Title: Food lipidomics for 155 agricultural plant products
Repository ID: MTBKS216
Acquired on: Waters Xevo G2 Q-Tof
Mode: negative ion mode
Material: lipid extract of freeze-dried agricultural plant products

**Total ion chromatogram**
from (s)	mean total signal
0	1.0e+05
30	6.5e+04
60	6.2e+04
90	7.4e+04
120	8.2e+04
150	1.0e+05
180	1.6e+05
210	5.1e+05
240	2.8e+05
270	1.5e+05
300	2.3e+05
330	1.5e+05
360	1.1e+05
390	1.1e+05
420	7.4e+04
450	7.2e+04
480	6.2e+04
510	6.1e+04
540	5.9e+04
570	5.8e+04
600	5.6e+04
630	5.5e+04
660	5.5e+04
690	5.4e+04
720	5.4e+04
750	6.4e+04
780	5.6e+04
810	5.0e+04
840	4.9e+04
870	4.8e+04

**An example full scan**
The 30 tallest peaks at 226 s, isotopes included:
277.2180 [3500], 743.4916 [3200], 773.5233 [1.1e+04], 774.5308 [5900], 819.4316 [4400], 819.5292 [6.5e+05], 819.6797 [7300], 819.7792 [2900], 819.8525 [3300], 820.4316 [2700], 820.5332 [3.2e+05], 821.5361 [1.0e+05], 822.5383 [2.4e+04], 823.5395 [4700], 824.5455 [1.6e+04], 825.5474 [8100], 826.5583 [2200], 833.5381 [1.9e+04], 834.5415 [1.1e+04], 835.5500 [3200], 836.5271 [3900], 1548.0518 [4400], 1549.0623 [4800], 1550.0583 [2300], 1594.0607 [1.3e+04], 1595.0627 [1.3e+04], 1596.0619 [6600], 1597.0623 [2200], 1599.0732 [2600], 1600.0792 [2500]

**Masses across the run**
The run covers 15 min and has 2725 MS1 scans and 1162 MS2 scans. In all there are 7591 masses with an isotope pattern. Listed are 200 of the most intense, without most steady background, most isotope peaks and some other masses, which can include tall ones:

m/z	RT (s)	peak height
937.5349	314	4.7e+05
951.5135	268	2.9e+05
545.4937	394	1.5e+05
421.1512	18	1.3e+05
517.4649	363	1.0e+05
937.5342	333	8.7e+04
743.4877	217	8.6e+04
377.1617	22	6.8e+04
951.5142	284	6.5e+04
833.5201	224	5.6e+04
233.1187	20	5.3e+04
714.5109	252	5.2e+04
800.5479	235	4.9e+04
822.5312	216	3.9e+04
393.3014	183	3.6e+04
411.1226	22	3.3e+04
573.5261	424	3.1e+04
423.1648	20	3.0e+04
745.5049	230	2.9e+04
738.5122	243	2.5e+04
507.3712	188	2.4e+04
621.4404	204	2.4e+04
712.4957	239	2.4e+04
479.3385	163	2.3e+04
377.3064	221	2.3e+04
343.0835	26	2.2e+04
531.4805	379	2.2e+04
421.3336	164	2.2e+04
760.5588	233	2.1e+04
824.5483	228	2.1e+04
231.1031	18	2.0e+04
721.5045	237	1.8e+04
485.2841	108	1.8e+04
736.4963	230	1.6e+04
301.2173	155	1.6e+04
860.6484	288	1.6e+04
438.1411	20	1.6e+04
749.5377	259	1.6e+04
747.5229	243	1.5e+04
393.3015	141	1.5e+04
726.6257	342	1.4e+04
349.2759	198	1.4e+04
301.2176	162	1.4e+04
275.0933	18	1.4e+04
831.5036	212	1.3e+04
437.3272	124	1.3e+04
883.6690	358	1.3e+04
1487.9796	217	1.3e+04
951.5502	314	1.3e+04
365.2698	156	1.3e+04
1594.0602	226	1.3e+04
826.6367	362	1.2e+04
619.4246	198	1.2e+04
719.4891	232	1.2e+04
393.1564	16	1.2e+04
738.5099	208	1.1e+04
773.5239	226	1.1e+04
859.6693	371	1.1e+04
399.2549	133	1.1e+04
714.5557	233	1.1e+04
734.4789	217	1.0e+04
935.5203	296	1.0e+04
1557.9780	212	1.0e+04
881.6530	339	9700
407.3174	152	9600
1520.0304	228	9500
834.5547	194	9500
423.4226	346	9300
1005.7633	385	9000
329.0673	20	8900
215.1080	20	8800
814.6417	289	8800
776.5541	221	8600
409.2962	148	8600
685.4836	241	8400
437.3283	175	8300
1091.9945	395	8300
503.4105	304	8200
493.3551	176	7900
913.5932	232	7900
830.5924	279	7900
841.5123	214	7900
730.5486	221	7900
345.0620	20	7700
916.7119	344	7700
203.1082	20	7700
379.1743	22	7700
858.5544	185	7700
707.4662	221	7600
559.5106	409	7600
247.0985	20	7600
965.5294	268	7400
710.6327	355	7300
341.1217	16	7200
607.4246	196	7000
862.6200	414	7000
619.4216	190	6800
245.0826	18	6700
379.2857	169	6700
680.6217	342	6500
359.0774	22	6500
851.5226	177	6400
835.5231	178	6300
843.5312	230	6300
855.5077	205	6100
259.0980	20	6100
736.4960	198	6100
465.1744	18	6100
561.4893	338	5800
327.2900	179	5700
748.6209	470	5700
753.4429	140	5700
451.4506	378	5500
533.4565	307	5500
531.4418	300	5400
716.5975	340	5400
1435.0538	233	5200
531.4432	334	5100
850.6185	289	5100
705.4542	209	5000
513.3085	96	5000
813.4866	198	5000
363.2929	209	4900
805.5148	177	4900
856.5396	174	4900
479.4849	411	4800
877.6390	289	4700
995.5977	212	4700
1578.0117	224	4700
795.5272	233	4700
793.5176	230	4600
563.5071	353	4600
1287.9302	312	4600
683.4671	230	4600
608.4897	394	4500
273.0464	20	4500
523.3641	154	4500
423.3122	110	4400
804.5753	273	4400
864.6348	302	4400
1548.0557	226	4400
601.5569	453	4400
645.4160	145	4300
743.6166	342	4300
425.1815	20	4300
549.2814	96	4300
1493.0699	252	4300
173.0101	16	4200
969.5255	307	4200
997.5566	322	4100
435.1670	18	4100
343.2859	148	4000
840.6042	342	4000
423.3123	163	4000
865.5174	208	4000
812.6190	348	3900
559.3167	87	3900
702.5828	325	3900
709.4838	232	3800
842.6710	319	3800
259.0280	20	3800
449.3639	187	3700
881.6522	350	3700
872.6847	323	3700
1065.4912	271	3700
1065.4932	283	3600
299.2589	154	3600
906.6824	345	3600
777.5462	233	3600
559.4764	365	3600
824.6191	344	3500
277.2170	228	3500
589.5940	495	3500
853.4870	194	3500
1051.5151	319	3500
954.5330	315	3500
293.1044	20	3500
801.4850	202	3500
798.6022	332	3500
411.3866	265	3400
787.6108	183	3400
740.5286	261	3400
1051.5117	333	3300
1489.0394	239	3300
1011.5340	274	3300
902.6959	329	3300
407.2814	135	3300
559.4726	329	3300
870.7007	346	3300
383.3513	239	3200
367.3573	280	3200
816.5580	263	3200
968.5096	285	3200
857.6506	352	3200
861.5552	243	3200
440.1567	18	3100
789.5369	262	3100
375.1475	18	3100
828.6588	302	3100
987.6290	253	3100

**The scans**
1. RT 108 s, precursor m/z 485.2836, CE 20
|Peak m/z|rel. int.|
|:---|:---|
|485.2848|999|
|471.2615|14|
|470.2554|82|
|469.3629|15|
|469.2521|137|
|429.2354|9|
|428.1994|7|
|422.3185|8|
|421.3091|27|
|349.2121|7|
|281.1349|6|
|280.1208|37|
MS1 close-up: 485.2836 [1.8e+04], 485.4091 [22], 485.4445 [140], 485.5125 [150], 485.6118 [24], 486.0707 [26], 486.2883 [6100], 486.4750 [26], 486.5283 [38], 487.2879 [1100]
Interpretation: [M-H]- of C29H43O4P; best candidate, uncertain: CC(C)(C)c1cc2c(c(C(C)(C)C)c1)OP(=O)(O)Oc1c(cc(C(C)(C)C)cc1C(C)(C)C)C2. A better scan would help confirm this. Confidence 0.58.
Ranked candidates for C29H43O4P [M-H]-: CC(C)(C)c1cc2c(c(C(C)(C)C)c1)OP(=O)(O)Oc1c(cc(C(C)(C)C)cc1C(C)(C)C)C2 (0.58); not listed (0.42)
Assigned peaks: 469.2521 C28H38O4P- loss of CH4; 485.2848 precursor

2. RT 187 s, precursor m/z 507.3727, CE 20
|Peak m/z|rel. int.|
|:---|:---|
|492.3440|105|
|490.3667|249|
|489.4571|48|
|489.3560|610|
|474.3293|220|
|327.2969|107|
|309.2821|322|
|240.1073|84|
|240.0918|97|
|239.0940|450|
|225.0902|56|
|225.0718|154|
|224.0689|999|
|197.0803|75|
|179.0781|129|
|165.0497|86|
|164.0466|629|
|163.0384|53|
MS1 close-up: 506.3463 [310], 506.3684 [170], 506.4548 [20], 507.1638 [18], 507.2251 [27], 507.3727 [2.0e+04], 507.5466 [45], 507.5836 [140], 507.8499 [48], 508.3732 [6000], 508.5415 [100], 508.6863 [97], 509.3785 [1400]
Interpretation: C30H51O6-; most likely C30H52O6 as [M-H]-. No structure assigned. Confidence 0.94. Likely class: Fatty Acyls.
Ranked candidates for C30H52O6 [M-H]-: CCCCCCCCCCCCCCCCCC(O)CC(=O)OCCCc1cc(O)c(O)c(OC)c1 (in silico) (0.09); CCCCCCCC(C)CCCCCCCCC(O)CC(=O)OCCCc1cc(O)c(O)c(OC)c1 (in silico) (0.06); CCCCCCCCC(C)CCCCCCCC(O)CC(=O)OCCCc1cc(O)c(O)c(OC)c1 (in silico) (0.04); not listed (0.81)
Assigned peaks: 163.0384 C9H7O3-; 197.0803 C10H13O4-; 225.0902 C15H13O2-; 239.0940 C12H15O5-; 309.2821 C20H37O2-; 489.3560 C30H49O5- loss of H2O

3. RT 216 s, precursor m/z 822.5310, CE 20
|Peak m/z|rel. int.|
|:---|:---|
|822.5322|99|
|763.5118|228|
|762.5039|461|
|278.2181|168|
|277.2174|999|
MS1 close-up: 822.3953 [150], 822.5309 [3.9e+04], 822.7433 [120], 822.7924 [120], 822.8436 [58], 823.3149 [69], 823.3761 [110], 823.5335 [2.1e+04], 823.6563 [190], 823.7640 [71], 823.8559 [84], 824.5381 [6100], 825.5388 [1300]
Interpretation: phosphatidylcholine; PC 18:3_18:3; C44H76NO8P; [M+HCOO]-. Double-bond positions are not determined.
Assigned peaks: 277.2174 C18H29O2-; 762.5039 C43H73NO8P- loss of C2H4O2; 822.5322 precursor

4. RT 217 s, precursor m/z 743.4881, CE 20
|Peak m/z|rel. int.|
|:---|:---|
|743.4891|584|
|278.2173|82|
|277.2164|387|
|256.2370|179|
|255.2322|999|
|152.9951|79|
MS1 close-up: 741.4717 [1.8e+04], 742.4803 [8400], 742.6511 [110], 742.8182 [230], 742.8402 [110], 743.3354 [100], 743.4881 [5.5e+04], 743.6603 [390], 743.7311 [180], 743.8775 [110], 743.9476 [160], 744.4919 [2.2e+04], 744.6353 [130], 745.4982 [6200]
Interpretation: [M-H]- of PG 16:0_18:3, C40H73O10P (rule-based lipid annotation).
Assigned peaks: 152.9951 C3H6O5P-; 255.2322 C16H31O2-; 277.2164 C18H29O2-; 743.4891 precursor

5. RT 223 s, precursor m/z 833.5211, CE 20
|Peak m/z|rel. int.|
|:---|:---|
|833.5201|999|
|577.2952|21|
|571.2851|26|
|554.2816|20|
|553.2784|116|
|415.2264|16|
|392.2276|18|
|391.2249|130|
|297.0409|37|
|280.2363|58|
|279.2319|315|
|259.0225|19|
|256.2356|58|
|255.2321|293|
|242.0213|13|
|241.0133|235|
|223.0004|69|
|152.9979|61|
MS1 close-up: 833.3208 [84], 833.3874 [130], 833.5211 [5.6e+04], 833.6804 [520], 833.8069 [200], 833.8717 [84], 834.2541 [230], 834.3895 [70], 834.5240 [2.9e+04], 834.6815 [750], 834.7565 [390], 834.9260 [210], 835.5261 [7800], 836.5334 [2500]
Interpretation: phosphatidylinositol; PI 16:0_18:2; C43H79O13P; [M-H]-.
Assigned peaks: 223.0004 C6H8O7P-; 255.2321 C16H31O2-; 279.2319 C18H31O2-; 297.0409 C16H9O6-; 553.2784 C25H46O11P-; 571.2851 C25H48O12P-; 577.2952 C24H50O13P-; 833.5201 precursor

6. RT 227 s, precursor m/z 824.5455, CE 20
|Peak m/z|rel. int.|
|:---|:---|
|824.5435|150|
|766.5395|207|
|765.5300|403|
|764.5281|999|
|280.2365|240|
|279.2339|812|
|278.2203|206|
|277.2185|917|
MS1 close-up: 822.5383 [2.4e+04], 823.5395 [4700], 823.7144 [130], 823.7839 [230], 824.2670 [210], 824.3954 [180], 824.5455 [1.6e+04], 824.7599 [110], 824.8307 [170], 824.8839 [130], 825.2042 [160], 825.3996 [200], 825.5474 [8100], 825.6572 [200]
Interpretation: [M+HCOO]- of PC 18:2_18:3, C44H78NO8P (rule-based lipid annotation). Chain lengths come from the fragments; sn-positions and double-bond positions are open.
Assigned peaks: 277.2185 C18H29O2-; 279.2339 C18H31O2-; 824.5435 precursor

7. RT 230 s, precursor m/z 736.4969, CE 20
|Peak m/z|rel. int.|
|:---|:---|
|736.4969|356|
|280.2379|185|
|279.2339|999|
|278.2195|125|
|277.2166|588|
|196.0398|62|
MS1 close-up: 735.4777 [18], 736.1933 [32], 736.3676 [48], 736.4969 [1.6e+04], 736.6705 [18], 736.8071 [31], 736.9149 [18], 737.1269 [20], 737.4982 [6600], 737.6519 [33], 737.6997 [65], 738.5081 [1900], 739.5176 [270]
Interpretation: The fragments point to phosphatidylethanolamine: PE 18:2_18:3, C41H72NO8P, [M-H]-.
Assigned peaks: 277.2166 C18H29O2-; 279.2339 C18H31O2-; 736.4969 precursor

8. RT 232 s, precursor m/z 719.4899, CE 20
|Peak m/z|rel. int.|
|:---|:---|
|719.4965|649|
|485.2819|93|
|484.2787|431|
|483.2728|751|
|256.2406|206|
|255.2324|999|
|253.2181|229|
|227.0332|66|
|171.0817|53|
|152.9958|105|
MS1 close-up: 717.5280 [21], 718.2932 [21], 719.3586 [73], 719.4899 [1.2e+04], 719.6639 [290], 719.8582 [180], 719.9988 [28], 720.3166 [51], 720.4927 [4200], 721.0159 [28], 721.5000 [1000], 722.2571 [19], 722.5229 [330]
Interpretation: Lipid: PG 16:0_16:1 (C38H73O10P, [M-H]-). Double-bond positions are not determined.
Assigned peaks: 152.9958 C3H6O5P-; 171.0817 C12H11O-; 253.2181 C16H29O2-; 255.2324 C16H31O2-; 483.2728 C22H44O9P-

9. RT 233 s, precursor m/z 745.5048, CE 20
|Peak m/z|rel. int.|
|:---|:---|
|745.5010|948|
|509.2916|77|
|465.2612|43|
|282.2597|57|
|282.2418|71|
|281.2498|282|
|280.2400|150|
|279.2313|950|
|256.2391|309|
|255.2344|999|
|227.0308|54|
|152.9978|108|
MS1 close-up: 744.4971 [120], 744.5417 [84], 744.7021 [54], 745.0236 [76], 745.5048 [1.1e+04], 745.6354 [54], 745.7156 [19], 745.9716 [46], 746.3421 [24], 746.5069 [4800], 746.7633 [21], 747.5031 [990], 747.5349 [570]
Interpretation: C40H74O10P-; most likely C40H75O10P as [M-H]-. No structure assigned. Confidence 0.97.
Assigned peaks: 227.0308 C6H12O7P-; 255.2344 C16H31O2-; 279.2313 C18H31O2-; 281.2498 C18H33O2-; 465.2612 C22H42O8P-; 509.2916 C24H46O9P-; 745.5010 precursor

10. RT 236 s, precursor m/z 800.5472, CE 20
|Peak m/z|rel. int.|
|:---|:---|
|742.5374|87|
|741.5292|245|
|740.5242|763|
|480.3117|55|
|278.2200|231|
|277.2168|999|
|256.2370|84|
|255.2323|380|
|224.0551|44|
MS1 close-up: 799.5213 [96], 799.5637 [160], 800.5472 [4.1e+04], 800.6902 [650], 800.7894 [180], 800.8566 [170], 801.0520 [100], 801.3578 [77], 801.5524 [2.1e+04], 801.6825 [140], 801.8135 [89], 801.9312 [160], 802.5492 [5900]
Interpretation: Fragments are those of a phosphatidylcholine. Mass fits PC 16:0_18:3, C42H78NO8P, as [M+HCOO]-. Chain lengths come from the fragments; sn-positions and double-bond positions are open.
Assigned peaks: 224.0551 C10H10NO5-; 255.2323 C16H31O2-; 277.2168 C18H29O2-; 480.3117 C23H47NO7P-; 740.5242 C41H75NO8P- loss of C2H4O2; 742.5374 C41H77NO8P- loss of C2H2O2

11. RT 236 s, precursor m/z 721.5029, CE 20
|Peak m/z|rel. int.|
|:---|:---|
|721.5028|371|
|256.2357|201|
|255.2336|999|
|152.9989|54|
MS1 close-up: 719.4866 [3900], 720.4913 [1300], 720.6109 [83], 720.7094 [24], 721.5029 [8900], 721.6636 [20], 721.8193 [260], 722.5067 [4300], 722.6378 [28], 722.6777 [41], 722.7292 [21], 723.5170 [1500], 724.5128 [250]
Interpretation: Lipid PG 16:0_16:0 (C38H75O10P, [M-H]-), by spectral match. The spectrum gives chain length, not branching or attachment site.
Assigned peaks: 255.2336 C16H31O2-; 721.5028 precursor

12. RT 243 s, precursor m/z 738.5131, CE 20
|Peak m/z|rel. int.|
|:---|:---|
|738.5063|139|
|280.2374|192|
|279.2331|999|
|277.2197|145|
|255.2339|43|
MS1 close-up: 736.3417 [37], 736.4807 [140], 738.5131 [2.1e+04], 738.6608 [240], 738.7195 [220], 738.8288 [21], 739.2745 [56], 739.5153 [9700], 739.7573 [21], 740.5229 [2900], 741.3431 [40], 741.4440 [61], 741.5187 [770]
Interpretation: C41H73NO8P-; most likely C41H74NO8P as [M-H]-. No structure assigned. Confidence 0.99. Likely class: Glycerophospholipids.
Assigned peaks: 255.2339 C16H31O2-; 279.2331 C18H31O2-; 738.5063 precursor

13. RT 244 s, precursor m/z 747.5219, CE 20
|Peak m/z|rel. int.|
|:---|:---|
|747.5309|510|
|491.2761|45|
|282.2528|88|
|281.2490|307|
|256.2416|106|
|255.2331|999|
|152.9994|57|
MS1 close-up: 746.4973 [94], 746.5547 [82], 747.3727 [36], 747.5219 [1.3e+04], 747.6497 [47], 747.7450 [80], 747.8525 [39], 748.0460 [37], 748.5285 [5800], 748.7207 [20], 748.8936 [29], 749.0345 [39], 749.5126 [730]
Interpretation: Tentative: PG 16:0_18:1 (C40H77O10P, [M-H]-). Chain lengths come from the fragments; sn-positions and double-bond positions are open. Belongs to phosphatidylglycerol (or its isomer BMP).
Assigned peaks: 255.2331 C16H31O2-; 281.2490 C18H33O2-

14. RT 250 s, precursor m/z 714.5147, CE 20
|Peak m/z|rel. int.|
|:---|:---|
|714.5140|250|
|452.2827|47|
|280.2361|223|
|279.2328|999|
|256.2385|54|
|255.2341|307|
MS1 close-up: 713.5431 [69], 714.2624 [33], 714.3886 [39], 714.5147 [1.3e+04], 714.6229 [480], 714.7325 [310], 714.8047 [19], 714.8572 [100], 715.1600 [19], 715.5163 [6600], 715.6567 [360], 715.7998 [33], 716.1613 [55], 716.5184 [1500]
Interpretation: C39H73NO8P-; most likely C39H74NO8P as [M-H]-. No structure assigned. Confidence 1.00. Likely class: Glycerophospholipids.
Assigned peaks: 255.2341 C16H31O2-; 279.2328 C18H31O2-; 714.5140 precursor

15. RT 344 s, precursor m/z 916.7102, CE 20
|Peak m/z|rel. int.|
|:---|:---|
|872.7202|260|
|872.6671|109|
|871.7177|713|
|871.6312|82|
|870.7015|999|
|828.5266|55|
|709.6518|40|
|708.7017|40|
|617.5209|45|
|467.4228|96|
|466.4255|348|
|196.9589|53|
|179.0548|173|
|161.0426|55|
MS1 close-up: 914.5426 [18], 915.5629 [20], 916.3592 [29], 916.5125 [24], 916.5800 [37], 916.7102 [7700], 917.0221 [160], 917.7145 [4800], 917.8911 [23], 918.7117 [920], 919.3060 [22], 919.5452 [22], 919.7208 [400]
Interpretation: Lipid HexCer 44:1;O4 (C50H97NO10, [M+HCOO]-); chains and positions are not fixed. Confidence 0.97.
Assigned peaks: 179.0548 C6H11O6-; 466.4255 C29H56NO3-; 467.4228 C33H55O-; 708.7017 C49H90NO-; 709.6518 C48H85O3-; 870.7015 C50H96NO10- loss of CH2O2

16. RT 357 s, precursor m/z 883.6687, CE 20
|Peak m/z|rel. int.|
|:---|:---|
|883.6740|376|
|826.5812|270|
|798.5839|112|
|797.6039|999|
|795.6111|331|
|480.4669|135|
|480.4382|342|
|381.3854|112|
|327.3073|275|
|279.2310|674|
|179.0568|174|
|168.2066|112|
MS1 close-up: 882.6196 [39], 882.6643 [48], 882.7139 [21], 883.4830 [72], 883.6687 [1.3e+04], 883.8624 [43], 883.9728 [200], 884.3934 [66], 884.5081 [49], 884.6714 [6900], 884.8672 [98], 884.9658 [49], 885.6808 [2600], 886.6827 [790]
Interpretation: [M+HCOO]- of C53H90O7; probably CCCCCC=CCC=CCCCCCCCC(=O)OCC1OC(OC2CCC3(C)C(=CCC4C3CCC3(C)C(C(C)CCC(CC)C(C)C)CCC43)C2)C(O)C(O)C1O or a near isomer. Confidence 0.75.
Assigned peaks: 179.0568 C6H11O6-; 279.2310 C18H31O2-; 327.3073 C24H39-; 795.6111 C50H83O7- loss of C4H8O2; 797.6039 C53H81O5-; 883.6740 precursor

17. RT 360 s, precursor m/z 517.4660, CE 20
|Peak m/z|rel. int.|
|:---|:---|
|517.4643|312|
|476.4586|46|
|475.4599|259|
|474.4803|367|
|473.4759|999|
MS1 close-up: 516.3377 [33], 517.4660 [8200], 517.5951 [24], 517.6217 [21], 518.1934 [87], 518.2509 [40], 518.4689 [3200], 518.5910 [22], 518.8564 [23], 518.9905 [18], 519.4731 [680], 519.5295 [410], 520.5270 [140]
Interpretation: C34H61O3-; most likely C34H62O3 as [M-H]-. No structure assigned. Confidence 0.99. Likely class: Pyrans.
Ranked candidates for C34H62O3 [M-H]-: CCCCCCCCCCCCCCCCCCCCCCCCCCCCCc1cc(O)cc(=O)o1 (in silico) (0.13); CCCCCCCCCCCCCCCCCCCCCCCCCCC(C)Cc1cc(O)cc(=O)o1 (in silico) (0.03); not listed (0.84)
Assigned peaks: 473.4759 C33H61O- loss of CO2; 517.4643 precursor

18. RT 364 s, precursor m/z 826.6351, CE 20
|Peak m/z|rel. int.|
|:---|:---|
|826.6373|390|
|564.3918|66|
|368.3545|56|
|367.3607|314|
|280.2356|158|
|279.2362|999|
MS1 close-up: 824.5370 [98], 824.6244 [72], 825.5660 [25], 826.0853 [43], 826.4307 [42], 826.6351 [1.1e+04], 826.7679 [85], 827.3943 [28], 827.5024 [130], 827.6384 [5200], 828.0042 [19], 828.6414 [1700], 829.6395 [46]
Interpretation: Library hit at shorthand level: PE 42:2 | C47H90NO8P | [M-H]-. Only the total of carbons and double bonds is known.
Assigned peaks: 367.3607 C24H47O2-; 368.3545 C23H46NO2-; 826.6373 precursor

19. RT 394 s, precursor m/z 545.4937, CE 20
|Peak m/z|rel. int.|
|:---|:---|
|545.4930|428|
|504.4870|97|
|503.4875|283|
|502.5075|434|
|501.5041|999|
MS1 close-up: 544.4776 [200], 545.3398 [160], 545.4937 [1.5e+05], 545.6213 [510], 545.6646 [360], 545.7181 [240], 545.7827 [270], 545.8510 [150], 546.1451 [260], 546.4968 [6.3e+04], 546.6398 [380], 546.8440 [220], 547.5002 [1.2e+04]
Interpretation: C36H65O3-; most likely C36H66O3 as [M-H]-. No structure assigned. Confidence 0.98. Likely class: Pyrans.
Ranked candidates for C36H66O3 [M-H]-: CCCCCCCCCCCCCCCCCCCCCCCCCCCCCCCc1cc(O)cc(=O)o1 (in silico) (0.12); not listed (0.88)
Assigned peaks: 501.5041 C35H65O- loss of CO2; 545.4930 precursor

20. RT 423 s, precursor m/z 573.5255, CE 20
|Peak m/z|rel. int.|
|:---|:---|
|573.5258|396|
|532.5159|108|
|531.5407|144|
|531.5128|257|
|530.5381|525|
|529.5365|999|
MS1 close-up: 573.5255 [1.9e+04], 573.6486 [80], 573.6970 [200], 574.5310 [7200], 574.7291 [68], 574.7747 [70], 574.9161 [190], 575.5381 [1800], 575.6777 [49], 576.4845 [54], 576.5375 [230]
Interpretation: C38H69O3-; most likely C38H70O3 as [M-H]-. No structure assigned. Confidence 0.95.
Ranked candidates for C38H70O3 [M-H]-: CCCCCCCCCCCCCCCCCCCCCCCCCCCCCCCCCc1cc(O)cc(=O)o1 (in silico) (0.14); not listed (0.86)
Assigned peaks: 529.5365 C37H69O- loss of CO2; 531.5128 C36H67O2- loss of C2H2O; 573.5258 precursor

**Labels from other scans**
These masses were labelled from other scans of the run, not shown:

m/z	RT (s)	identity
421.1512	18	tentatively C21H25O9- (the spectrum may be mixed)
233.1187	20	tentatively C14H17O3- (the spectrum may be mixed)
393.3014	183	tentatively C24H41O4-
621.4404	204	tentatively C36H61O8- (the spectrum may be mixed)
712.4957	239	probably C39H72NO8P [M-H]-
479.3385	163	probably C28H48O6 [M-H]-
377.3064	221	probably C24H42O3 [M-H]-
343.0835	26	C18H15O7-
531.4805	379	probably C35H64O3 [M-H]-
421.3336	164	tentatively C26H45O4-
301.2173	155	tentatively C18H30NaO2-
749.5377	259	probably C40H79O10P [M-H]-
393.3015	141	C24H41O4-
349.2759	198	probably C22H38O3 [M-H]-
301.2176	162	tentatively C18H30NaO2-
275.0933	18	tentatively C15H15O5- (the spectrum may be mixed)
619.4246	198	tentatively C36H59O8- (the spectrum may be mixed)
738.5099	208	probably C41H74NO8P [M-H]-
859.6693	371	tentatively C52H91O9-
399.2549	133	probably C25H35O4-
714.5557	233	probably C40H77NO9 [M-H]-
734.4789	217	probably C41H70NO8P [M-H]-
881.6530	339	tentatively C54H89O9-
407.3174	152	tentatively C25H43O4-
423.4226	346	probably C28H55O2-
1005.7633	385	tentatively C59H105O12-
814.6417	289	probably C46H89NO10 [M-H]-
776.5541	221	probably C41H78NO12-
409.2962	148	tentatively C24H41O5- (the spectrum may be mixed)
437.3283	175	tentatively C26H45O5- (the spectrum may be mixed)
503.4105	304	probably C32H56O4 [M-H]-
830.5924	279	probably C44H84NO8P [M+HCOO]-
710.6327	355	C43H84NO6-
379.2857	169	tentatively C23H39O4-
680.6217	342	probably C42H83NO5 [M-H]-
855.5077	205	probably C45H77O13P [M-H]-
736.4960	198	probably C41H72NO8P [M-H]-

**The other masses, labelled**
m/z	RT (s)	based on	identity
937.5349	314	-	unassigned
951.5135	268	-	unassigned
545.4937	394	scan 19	probably C36H66O3 [M-H]-
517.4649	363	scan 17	probably C34H62O3 [M-H]-
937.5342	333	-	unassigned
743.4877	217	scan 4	PG 16:0_18:3 or its isomer BMP, C40H73O10P [M-H]-
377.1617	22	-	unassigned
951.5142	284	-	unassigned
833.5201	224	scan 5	PI 16:0_18:2, C43H79O13P [M-H]-
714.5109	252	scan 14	probably C39H74NO8P [M-H]-
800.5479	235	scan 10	PC 16:0_18:3, C42H78NO8P [M+HCOO]-
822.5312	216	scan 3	PC 18:3_18:3, C44H76NO8P [M+HCOO]-
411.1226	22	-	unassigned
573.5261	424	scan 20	probably C38H70O3 [M-H]-
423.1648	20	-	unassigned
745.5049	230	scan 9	probably C40H75O10P [M-H]-
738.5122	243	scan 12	probably C41H74NO8P [M-H]-
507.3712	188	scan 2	probably C30H52O6 [M-H]-
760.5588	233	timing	probably [M+HCOO]- of the molecule that gives 714.5557 (C40H77NO9)
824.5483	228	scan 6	PC 18:2_18:3, C44H78NO8P [M+HCOO]-
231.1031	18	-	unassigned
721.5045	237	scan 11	putatively PG 16:0_16:0 or its isomer BMP, C38H75O10P [M-H]-
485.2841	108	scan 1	tentatively CC(C)(C)c1cc2c(c(C(C)(C)C)c1)OP(=O)(O)Oc1c(cc(C(C)(C)C)cc1C(C)(C)C)C2, C29H43O4P [M-H]-, usually a lab contaminant
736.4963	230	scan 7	PE 18:2_18:3, C41H72NO8P [M-H]-
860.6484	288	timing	probably [M+HCOO]- of the molecule that gives 814.6417 (C46H89NO10)
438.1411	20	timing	probably [M+NO3]- of the molecule that gives 421.1512 (tentatively C20H24O7)
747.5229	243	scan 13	tentatively PG 16:0_18:1 or an isomer, C40H77O10P [M-H]-
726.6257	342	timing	probably [M+HCOO]- of the molecule that gives 680.6217 (C42H83NO5)
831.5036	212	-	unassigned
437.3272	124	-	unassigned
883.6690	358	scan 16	likely CCCCCC=CCC=CCCCCCCCC(=O)OCC1OC(OC2CCC3(C)C(=CCC4C3CCC3(C)C(C(C)CCC(CC)C(C)C)CCC43)C2)C(O)C(O)C1O or an isomer, C53H90O7 [M+HCOO]-
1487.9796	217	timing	probably [2M-H]- of the molecule that gives 743.4877 (PG 16:0_18:3 or its isomer BMP)
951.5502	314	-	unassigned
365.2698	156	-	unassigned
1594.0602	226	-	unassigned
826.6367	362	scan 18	putatively PE 42:2, C47H90NO8P [M-H]-
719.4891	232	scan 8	PG 16:0_16:1 or its isomer BMP, C38H73O10P [M-H]-
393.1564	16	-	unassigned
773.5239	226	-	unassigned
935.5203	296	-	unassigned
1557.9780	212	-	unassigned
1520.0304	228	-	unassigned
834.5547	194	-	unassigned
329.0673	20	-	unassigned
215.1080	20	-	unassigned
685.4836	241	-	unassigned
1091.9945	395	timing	probably [2M-H]- of the molecule that gives 545.4937 (C36H66O3)
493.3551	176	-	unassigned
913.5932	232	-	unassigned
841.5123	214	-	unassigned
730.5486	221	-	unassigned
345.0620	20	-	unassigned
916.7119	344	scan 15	HexCer 44:1;O4, C50H97NO10 [M+HCOO]-
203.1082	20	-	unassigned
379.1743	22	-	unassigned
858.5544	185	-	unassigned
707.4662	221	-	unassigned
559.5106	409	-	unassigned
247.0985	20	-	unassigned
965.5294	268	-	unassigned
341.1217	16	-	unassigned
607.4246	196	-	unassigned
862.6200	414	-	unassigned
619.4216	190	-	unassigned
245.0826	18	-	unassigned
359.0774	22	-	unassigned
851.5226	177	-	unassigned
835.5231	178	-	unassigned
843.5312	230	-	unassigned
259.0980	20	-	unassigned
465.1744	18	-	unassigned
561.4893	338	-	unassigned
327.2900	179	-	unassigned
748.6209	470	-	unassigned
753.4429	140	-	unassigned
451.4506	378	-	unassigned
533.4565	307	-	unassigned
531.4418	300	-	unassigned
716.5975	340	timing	probably [M+Cl]- of the molecule that gives 680.6217 (C42H83NO5)
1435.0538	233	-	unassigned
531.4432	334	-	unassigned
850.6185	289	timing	probably [M+Cl]- of the molecule that gives 814.6417 (C46H89NO10)
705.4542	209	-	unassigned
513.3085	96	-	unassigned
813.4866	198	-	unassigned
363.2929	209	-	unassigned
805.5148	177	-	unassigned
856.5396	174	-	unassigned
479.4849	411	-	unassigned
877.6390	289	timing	probably [M+NO3]- of the molecule that gives 814.6417 (C46H89NO10)
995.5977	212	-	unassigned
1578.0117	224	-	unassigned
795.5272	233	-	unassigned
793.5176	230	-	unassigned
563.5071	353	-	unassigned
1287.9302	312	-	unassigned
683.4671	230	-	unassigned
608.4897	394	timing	probably [M+NO3]- of the molecule that gives 545.4937 (C36H66O3)
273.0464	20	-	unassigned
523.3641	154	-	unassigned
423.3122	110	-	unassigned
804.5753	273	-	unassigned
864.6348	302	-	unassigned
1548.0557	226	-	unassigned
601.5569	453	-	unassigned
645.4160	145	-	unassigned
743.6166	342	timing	probably [M+NO3]- of the molecule that gives 680.6217 (C42H83NO5)
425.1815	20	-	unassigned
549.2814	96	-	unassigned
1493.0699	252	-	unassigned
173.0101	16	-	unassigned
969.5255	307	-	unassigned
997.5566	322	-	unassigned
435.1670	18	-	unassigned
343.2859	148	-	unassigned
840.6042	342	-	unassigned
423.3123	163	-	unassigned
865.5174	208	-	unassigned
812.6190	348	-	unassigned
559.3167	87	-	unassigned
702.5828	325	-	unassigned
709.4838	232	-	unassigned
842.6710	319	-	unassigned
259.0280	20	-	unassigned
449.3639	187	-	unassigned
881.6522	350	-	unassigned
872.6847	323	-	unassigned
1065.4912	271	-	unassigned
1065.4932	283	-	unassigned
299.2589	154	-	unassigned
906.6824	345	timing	probably [M+Cl]- of the molecule that gives 916.7119 (HexCer 44:1;O4)
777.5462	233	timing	probably [M+NO3]- of the molecule that gives 714.5557 (C40H77NO9)
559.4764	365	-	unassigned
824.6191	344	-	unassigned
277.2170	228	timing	probably an in-source fragment of the molecule that gives 824.5483 (PC 18:2_18:3)
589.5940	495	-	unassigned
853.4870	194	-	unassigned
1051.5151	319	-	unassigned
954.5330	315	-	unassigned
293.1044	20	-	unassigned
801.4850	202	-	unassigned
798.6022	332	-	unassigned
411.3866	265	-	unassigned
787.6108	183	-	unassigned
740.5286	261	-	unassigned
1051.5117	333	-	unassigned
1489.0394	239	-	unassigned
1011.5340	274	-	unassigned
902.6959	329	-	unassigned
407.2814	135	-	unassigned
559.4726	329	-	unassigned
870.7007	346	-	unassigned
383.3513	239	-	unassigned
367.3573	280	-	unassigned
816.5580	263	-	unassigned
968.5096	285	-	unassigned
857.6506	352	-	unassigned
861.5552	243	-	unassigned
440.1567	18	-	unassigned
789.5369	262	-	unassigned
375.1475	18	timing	probably [M-H]- of the molecule that gives 421.1512 (tentatively C20H24O7)
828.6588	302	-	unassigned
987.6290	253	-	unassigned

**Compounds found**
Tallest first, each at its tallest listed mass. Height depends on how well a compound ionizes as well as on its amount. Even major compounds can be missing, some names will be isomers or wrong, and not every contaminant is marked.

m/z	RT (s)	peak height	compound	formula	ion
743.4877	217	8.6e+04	PG 16:0_18:3 or its isomer BMP	C40H73O10P	[M-H]-
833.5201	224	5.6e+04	PI 16:0_18:2	C43H79O13P	[M-H]-
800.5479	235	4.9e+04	PC 16:0_18:3	C42H78NO8P	[M+HCOO]-
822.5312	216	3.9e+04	PC 18:3_18:3	C44H76NO8P	[M+HCOO]-
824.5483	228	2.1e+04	PC 18:2_18:3	C44H78NO8P	[M+HCOO]-
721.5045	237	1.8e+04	putatively PG 16:0_16:0 or its isomer BMP	C38H75O10P	[M-H]-
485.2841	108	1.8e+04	tentatively CC(C)(C)c1cc2c(c(C(C)(C)C)c1)OP(=O)(O)Oc1c(cc(C(C)(C)C)cc1C(C)(C)C)C2, usually a lab contaminant	C29H43O4P	[M-H]-
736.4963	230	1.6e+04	PE 18:2_18:3	C41H72NO8P	[M-H]-
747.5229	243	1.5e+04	tentatively PG 16:0_18:1 or an isomer	C40H77O10P	[M-H]-
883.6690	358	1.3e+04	likely CCCCCC=CCC=CCCCCCCCC(=O)OCC1OC(OC2CCC3(C)C(=CCC4C3CCC3(C)C(C(C)CCC(CC)C(C)C)CCC43)C2)C(O)C(O)C1O or an isomer	C53H90O7	[M+HCOO]-
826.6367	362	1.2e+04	putatively PE 42:2	C47H90NO8P	[M-H]-
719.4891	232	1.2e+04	PG 16:0_16:1 or its isomer BMP	C38H73O10P	[M-H]-
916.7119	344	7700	HexCer 44:1;O4	C50H97NO10	[M+HCOO]-